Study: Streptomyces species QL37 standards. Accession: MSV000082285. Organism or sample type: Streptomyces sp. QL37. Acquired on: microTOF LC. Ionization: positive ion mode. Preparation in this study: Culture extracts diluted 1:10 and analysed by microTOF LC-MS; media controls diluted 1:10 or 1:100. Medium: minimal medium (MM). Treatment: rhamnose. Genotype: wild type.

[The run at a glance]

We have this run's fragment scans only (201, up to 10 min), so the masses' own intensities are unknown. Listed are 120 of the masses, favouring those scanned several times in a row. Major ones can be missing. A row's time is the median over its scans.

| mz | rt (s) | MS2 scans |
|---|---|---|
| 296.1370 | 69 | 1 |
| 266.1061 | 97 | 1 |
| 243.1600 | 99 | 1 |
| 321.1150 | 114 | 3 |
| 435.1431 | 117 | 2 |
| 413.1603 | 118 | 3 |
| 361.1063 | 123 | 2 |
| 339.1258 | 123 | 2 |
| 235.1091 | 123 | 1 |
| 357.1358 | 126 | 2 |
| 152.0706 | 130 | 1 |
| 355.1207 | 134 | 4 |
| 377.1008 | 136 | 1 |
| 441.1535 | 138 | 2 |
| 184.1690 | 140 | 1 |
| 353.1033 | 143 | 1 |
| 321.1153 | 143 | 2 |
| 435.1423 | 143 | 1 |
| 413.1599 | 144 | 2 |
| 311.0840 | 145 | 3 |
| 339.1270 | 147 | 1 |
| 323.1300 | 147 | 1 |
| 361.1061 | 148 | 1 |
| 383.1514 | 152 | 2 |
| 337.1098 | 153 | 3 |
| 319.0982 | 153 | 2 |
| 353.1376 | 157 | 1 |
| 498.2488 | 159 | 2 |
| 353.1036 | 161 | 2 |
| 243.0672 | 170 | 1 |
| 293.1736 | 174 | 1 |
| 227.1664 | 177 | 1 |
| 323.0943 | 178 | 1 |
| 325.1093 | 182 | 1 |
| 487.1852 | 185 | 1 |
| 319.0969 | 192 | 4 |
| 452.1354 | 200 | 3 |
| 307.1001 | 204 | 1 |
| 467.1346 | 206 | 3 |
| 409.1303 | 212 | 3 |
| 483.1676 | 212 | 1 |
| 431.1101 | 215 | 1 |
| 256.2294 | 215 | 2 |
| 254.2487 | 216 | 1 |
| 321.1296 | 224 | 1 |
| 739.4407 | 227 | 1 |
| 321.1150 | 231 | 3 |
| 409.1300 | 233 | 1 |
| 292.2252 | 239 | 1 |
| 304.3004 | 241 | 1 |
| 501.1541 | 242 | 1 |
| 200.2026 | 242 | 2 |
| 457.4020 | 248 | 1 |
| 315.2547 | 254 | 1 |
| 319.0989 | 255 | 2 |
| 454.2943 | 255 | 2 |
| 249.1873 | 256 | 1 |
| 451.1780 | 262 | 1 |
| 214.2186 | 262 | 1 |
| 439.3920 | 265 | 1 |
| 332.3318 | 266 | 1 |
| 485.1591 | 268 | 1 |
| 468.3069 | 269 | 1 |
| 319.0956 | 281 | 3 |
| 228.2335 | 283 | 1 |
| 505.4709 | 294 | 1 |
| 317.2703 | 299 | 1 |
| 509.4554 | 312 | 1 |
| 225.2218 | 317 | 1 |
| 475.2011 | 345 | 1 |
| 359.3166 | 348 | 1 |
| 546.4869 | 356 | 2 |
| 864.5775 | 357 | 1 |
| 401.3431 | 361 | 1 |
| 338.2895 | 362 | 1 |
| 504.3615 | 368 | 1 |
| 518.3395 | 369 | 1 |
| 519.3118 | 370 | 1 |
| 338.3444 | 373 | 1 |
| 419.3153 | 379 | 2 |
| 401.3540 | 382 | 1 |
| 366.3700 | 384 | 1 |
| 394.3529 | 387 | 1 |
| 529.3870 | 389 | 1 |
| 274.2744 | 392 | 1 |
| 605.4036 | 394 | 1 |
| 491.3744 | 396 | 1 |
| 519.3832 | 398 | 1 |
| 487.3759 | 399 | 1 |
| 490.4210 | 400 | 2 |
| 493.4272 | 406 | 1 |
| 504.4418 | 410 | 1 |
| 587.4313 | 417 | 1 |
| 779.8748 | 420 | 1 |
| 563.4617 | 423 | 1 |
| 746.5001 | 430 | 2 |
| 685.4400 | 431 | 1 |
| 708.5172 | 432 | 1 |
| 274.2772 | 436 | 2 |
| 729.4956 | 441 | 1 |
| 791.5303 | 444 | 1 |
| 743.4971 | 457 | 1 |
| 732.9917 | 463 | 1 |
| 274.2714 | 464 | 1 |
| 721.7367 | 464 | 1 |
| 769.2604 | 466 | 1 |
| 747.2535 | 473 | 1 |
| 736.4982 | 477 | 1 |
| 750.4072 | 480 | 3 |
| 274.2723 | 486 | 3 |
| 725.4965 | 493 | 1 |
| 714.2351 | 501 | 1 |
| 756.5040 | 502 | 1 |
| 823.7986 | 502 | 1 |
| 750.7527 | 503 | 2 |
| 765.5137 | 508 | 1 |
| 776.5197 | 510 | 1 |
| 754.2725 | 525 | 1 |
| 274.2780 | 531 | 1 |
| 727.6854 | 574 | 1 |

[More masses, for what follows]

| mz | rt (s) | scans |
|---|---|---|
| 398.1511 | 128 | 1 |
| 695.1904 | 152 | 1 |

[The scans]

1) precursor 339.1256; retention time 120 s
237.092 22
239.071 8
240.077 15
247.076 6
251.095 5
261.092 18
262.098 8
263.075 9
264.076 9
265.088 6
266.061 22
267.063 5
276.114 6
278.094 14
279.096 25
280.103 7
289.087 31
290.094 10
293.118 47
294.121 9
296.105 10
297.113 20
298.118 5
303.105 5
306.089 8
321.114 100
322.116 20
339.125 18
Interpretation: Assigned product ions: 321.114 C20H17O4+, 293.118 C19H17O3+, 289.087 C19H13O3+. C20H19O5+; most likely C20H18O5 as [M+H]+. No structure assigned.
Possible structures for C20H18O5 [M+H]+ (probability): COc1cccc2c1C1Oc3ccc4c(c3C2O1)C(=O)CC(C)(O)C4, p=0.04; 12-deoxo-12-hydroxy-8-O-methyltetrangomycin, COc1cccc2c1C(=O)c1ccc3c(c1C2O)C(=O)CC(C)(O)C3, p=0.03; Donghaecyclinone A, COc1cccc2c1C1Oc3ccc4c(c3C2O1)C(=O)CC(C)C4O, p=0.03; other, p=0.90

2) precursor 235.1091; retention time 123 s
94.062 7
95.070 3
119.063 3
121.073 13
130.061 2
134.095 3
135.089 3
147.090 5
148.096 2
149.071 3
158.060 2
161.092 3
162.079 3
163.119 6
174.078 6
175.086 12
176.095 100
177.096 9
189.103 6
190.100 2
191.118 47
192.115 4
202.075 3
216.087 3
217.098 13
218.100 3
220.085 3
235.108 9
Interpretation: C12H15N2O3+; most likely C12H14N2O3 as [M+H]+. No structure assigned.

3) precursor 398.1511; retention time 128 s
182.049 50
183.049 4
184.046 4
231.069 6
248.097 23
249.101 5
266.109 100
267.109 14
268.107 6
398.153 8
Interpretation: Peaks explained: 267.109 C11H15N4O4+, 184.046 C5H6N5O3+. [M+H]+ of C16H23N5O5S; best candidate, uncertain: 2-Methylthioribosyl-trans-zeatin, CSc1nc(NCC=C(C)CO)c2ncn(C3OC(CO)C(O)C3O)c2n1.
Possible structures for C16H23N5O5S [M+H]+ (probability): 2-Methylthioribosyl-trans-zeatin, CSc1nc(NCC=C(C)CO)c2ncn(C3OC(CO)C(O)C3O)c2n1, p=0.70; other, p=0.30

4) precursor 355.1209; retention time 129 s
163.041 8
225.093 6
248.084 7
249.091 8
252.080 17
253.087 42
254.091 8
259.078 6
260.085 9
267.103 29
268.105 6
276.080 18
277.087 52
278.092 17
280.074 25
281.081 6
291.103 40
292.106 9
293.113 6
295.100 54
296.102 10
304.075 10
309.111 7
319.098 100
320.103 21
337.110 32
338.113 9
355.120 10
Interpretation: Assigned product ions: 319.098 C20H15O4+, 295.100 C18H15O4+, 277.087 C18H13O3+, 253.087 C16H13O3+. C20H19O6+; most likely C20H18O6 as [M+H]+. No structure assigned.

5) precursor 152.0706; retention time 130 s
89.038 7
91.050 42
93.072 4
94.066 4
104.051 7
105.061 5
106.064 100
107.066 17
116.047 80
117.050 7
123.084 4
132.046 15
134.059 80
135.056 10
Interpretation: Fragments: 134.059 C8H8NO+, 106.064 C7H8N+, 104.051 C7H6N+, 89.038 C7H5+. C8H10NO2+; most likely C8H9NO2 as [M+H]+. No structure assigned.
Possible structures for C8H9NO2 [M+H]+ (probability): N-Methylanthranilic Acid, CNc1ccccc1C(=O)O, p=0.22; other, p=0.78

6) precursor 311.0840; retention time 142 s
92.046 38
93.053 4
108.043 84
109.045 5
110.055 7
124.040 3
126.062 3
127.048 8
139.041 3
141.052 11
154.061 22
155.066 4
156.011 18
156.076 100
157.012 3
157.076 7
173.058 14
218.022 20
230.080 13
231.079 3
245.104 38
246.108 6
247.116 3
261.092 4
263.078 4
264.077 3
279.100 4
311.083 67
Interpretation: Sulfadimethoxine, C12H14N4O4S, [M+H]+, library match (level 2). SMILES COc1cc(NS(=O)(=O)c2ccc(N)cc2)nc(OC)n1. Class: Benzenoids > Benzene and substituted derivatives.

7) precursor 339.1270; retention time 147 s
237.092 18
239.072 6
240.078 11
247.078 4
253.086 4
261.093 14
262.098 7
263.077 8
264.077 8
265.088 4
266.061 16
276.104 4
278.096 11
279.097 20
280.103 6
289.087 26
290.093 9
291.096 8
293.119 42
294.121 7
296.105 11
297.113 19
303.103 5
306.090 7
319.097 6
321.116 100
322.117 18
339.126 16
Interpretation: C20H19O5+; most likely C20H18O5 as [M+H]+. No structure assigned.

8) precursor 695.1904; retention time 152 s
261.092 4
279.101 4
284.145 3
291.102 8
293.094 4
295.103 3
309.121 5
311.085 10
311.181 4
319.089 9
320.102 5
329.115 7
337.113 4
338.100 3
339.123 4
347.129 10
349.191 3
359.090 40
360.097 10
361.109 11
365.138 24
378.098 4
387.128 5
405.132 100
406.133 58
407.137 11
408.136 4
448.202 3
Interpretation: Likely COc1cccc2c1C(=O)c1ccc3c(c1C2=O)C(=O)CC(C)(O)C3 (C20H16O5, [2M+Na]+). Likely class: Angucyclines. Another ion of the same compound would help confirm this.

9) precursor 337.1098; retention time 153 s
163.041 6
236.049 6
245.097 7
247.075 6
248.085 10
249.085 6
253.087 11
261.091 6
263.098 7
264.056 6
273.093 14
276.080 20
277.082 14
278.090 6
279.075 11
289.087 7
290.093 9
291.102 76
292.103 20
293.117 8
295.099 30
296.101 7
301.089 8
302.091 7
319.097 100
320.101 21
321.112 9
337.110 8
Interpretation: Elutes with scan 8, and the two masses fit one molecule, C20H16O5, as [2M+Na]+ there and [M+H]+ here. Going by this scan only: Neutral losses: H2O (water) to 319.097. [M+H]+ of C20H16O5. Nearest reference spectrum 3-hydroxy-8-methoxy-3-methyl-2,4-dihydrobenzo[a]anthracene-1,7,12-trione, COc1cccc2c1C(=O)c1ccc3c(c1C2=O)C(=O)CC(C)(O)C3; the fit is partial, so an isomer is as likely. Belongs to Phenylpropanoids and polyketides / Angucyclines.

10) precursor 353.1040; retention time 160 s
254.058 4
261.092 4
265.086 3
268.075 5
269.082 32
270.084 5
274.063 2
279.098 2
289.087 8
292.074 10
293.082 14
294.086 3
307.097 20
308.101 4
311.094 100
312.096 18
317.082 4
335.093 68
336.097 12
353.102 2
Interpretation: Assigned ions: 335.093 C20H15O5+, 311.094 C18H15O5+. [M+H]+ of 3,6-dihydroxy-8-methoxy-3-methyl-2,4-dihydrobenzo[a]anthracene-1,7,12-trione (C20H16O6); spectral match. COc1cccc2c1C(=O)c1c(O)cc3c(c1C2=O)C(=O)CC(C)(O)C3. Compound class: Angucyclines.

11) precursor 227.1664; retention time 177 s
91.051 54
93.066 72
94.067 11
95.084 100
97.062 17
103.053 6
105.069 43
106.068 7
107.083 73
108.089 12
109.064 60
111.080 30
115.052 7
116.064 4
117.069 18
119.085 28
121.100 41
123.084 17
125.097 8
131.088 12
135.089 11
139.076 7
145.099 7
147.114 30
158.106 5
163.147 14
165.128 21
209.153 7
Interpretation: Assigned product ions: 121.100 C9H13+, 119.085 C9H11+, 111.080 C7H11O+, 109.064 C7H9O+, 105.069 C8H9+, 95.084 C7H11+. C13H23O3+; most likely C13H22O3 as [M+H]+. No structure assigned.

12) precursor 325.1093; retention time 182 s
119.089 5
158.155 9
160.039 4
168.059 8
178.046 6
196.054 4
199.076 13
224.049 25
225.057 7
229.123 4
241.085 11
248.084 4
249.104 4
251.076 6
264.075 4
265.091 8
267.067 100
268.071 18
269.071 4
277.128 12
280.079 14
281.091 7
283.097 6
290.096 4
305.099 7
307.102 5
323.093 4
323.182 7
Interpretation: Fragments: 267.067 C16H11O4+, 199.076 C13H11O2+. C19H17O5+; most likely C19H16O5 as [M+H]+. No structure assigned.

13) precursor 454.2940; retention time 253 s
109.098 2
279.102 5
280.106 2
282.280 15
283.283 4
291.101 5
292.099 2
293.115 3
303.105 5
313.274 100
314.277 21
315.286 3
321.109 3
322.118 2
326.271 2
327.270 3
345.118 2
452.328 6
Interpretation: Assigned ions: 313.274 C19H37O3+, 282.280 C18H36NO+. Lipid: LPE 16:0 (C21H44NO7P, [M+H]+).

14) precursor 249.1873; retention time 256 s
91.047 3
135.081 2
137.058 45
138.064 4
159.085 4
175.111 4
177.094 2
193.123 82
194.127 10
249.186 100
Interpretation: Peaks explained: 193.123 C12H17O2+, 137.058 C8H9O2+. Likely 3',5'-Bis(tert-butyl)-4'-hydroxyacetophenone, CC(=O)c1cc(C(C)(C)C)c(O)c(C(C)(C)C)c1 (C16H24O2, [M+H]+).
Possible structures for C16H24O2 [M+H]+ (probability): 3',5'-Bis(tert-butyl)-4'-hydroxyacetophenone, CC(=O)c1cc(C(C)(C)C)c(O)c(C(C)(C)C)c1, p=0.85; 1-(3,5-dibutyl-4-hydroxyphenyl)ethanone, CCCCc1cc(C(C)=O)cc(CCCC)c1O, p=0.04; other, p=0.11

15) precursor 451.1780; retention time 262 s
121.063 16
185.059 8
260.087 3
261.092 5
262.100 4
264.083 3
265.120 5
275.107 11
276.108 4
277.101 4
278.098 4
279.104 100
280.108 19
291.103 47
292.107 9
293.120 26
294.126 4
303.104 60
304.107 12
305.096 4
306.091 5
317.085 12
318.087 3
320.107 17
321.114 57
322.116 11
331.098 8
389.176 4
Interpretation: Fragments: 321.114 C20H17O4+, 303.104 C20H15O3+, 279.104 C18H15O3+. C26H27O7+; most likely C26H26O7 as [M+H]+. No structure assigned.

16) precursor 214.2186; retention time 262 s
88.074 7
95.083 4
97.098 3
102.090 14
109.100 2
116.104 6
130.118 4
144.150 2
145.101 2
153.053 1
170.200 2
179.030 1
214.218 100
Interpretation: C13H28NO+; most likely C13H27NO as [M+H]+. No structure assigned. Likely class: Fatty Acyls. A better scan would help confirm this.
Possible structures for C13H27NO [M+H]+ (probability): N-methyldodecanamide, CCCCCCCCCCCC(=O)NC, p=0.10; Tridecanamide, CCCCCCCCCCCCC(N)=O, p=0.05; other, p=0.85

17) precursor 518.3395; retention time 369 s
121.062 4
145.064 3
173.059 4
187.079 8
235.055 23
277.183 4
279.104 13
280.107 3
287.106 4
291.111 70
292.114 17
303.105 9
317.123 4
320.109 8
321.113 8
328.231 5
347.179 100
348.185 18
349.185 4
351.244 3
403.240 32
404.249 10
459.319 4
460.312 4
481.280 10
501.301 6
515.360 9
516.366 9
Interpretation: Peaks explained: 403.240 C24H36O3P+, 347.179 C20H28O3P+, 291.111 C16H20O3P+. C30H49NO4P+; most likely C30H45O4P as [M+NH4]+. No structure assigned.
Possible structures for C30H45O4P [M+NH4]+ (probability): CC(=O)OP(Oc1ccc(C(C)(C)C)cc1C(C)(C)C)Oc1ccc(C(C)(C)C)cc1C(C)(C)C (in silico), p=0.20; other, p=0.80

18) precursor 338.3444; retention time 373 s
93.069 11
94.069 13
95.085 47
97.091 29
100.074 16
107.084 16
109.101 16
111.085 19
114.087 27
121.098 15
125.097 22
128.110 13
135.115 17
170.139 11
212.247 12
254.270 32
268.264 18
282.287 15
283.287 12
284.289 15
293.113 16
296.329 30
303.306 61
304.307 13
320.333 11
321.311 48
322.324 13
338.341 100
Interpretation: Fragment formulas: 321.311 C22H41O+, 303.306 C22H39+, 296.329 C20H42N+, 268.264 C17H34NO+, 125.097 C8H13O+, 95.085 C7H11+. Probably FA 22:1 amide, C22H43NO, as [M+H]+.

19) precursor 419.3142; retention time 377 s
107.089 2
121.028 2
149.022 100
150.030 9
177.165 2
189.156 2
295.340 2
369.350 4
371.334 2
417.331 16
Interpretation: C26H43O4+; most likely C26H42O4 as [M+H]+. No structure assigned. Likely class: Benzene and substituted derivatives.

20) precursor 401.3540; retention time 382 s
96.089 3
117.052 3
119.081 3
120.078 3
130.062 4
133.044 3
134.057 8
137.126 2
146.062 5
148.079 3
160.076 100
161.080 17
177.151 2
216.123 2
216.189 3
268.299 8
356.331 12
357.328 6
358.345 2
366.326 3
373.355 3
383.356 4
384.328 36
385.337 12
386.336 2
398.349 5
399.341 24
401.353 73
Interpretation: Peaks explained: 384.328 C26H42NO+, 357.328 C24H41N2+, 356.331 C25H42N+, 268.299 C18H38N+, 160.076 C10H10NO+. [M+H]+ of C26H44N2O; a weak lead is 3-[2-(hexadecylamino)ethyl]-1H-indol-5-ol, CCCCCCCCCCCCCCCCNCCc1c[nH]c2ccc(O)cc12 or something close to it. Likely class: Indoles and derivatives.

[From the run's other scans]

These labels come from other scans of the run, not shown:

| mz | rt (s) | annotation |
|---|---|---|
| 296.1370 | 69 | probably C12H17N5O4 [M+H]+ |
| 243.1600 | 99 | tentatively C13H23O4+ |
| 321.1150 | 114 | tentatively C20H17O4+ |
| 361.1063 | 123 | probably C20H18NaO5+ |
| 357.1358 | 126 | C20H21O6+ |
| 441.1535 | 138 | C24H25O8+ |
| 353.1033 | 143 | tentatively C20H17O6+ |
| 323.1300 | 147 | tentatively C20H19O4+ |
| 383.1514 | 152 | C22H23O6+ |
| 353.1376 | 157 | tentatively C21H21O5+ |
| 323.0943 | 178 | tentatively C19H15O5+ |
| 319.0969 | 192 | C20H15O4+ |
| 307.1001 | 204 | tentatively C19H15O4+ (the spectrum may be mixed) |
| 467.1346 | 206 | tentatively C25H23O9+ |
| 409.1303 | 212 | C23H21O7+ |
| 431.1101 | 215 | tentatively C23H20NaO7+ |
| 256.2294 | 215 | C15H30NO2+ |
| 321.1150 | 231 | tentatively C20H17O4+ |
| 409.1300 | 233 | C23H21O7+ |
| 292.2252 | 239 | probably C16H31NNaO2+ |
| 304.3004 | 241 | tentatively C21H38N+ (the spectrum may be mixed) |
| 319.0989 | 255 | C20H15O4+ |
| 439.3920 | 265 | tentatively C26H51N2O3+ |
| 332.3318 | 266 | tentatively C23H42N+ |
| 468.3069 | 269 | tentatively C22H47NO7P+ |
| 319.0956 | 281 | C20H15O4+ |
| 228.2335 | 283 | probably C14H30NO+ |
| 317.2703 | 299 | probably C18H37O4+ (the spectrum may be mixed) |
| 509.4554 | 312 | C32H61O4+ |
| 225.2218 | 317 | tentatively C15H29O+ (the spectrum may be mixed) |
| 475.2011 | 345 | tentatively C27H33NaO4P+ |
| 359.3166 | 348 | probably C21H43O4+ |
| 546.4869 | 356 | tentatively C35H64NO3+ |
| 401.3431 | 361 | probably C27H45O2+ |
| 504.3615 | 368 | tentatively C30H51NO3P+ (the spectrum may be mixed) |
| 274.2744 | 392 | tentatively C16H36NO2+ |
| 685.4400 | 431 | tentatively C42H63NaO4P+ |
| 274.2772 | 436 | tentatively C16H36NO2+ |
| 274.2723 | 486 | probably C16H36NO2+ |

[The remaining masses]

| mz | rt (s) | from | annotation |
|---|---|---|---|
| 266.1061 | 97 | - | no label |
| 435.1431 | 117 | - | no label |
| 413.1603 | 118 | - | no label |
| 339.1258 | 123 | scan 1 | probably C20H18O5 [M+H]+ |
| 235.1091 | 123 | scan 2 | probably C12H14N2O3 [M+H]+ |
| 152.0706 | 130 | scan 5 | probably C8H9NO2 [M+H]+ |
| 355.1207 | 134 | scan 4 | probably C20H18O6 [M+H]+ |
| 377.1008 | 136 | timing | probably [M+Na]+ of the molecule that gives 355.1207 (C20H18O6) |
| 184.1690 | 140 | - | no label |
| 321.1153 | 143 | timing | probably [M+H-H2O]+ of the molecule that gives 339.1270 (C20H18O5) |
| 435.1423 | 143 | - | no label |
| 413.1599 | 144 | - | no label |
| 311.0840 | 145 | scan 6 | putatively Sulfadimethoxine, C12H14N4O4S [M+H]+, often an added standard |
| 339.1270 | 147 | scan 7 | probably C20H18O5 [M+H]+ |
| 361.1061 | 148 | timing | probably [M+Na]+ of the molecule that gives 339.1270 (C20H18O5) |
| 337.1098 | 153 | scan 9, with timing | tentatively 3-hydroxy-8-methoxy-3-methyl-2,4-dihydrobenzo[a]anthracene-1,7,12-trione or an isomer, C20H16O5 [M+H]+, though it may just be [M+H]+ of the molecule that gives 695.1904 (C20H16O5) |
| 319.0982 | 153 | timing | probably [M+H-H2O]+ of the molecule that gives 695.1904 (C20H16O5) |
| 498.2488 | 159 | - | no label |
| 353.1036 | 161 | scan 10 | putatively 3,6-dihydroxy-8-methoxy-3-methyl-2,4-dihydrobenzo[a]anthracene-1,7,12-trione, C20H16O6 [M+H]+ |
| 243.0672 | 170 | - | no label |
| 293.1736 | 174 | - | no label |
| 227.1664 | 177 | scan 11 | probably C13H22O3 [M+H]+ |
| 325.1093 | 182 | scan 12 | probably C19H16O5 [M+H]+ |
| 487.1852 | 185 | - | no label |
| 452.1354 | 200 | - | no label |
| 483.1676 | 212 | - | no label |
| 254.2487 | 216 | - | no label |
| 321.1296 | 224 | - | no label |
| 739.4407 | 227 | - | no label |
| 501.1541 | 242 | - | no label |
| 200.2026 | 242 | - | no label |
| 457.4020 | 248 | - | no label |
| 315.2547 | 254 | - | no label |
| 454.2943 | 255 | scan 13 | LPE 16:0, C21H44NO7P [M+H]+ |
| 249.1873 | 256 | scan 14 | likely 3',5'-Bis(tert-butyl)-4'-hydroxyacetophenone, C16H24O2 [M+H]+, usually a lab contaminant |
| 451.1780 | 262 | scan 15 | probably C26H26O7 [M+H]+ |
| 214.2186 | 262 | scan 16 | probably C13H27NO [M+H]+ |
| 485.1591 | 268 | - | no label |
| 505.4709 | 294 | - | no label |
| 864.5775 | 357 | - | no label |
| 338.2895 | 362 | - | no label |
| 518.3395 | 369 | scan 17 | probably C30H45O4P [M+NH4]+ |
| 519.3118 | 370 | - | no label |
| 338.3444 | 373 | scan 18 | likely FA 22:1 amide, C22H43NO [M+H]+, usually a lab contaminant |
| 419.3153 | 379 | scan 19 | probably C26H42O4 [M+H]+ |
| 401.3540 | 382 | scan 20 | tentatively 3-[2-(hexadecylamino)ethyl]-1H-indol-5-ol or an isomer, C26H44N2O [M+H]+ |
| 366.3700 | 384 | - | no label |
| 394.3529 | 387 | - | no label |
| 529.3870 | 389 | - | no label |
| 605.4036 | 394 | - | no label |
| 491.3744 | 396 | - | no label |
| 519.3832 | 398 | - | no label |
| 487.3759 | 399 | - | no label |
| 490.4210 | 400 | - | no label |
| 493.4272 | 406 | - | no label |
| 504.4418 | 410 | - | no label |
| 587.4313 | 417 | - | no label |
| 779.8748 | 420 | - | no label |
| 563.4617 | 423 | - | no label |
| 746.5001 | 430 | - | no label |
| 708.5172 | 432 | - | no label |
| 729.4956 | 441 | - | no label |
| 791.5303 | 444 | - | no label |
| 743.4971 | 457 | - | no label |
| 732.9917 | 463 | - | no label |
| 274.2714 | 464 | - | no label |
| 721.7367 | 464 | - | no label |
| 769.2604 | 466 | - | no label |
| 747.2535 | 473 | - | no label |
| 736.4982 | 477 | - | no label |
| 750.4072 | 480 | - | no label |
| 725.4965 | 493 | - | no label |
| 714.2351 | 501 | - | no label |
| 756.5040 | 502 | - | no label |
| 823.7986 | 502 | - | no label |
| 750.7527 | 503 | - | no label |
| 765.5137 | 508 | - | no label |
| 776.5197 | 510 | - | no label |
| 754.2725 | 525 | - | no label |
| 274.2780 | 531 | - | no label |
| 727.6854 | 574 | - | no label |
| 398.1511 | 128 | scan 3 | tentatively 2-Methylthioribosyl-trans-zeatin, C16H23N5O5S [M+H]+ |
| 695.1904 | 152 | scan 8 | likely COc1cccc2c1C(=O)c1ccc3c(c1C2=O)C(=O)CC(C)(O)C3, C20H16O5 [2M+Na]+ |

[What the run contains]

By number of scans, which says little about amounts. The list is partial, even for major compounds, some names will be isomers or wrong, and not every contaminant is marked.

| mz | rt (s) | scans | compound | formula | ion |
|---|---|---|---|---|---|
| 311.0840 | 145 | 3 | putatively Sulfadimethoxine, often an added standard | C12H14N4O4S | [M+H]+ |
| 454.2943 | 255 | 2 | LPE 16:0 | C21H44NO7P | [M+H]+ |
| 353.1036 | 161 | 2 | putatively 3,6-dihydroxy-8-methoxy-3-methyl-2,4-dihydrobenzo[a]anthracene-1,7,12-trione | C20H16O6 | [M+H]+ |
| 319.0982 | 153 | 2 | likely COc1cccc2c1C(=O)c1ccc3c(c1C2=O)C(=O)CC(C)(O)C3 | C20H16O5 | probably [M+H-H2O]+ |
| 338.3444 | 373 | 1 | likely FA 22:1 amide, usually a lab contaminant | C22H43NO | [M+H]+ |
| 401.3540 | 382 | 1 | tentatively 3-[2-(hexadecylamino)ethyl]-1H-indol-5-ol or an isomer | C26H44N2O | [M+H]+ |
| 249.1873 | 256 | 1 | likely 3',5'-Bis(tert-butyl)-4'-hydroxyacetophenone, usually a lab contaminant | C16H24O2 | [M+H]+ |
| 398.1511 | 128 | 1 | tentatively 2-Methylthioribosyl-trans-zeatin | C16H23N5O5S | [M+H]+ |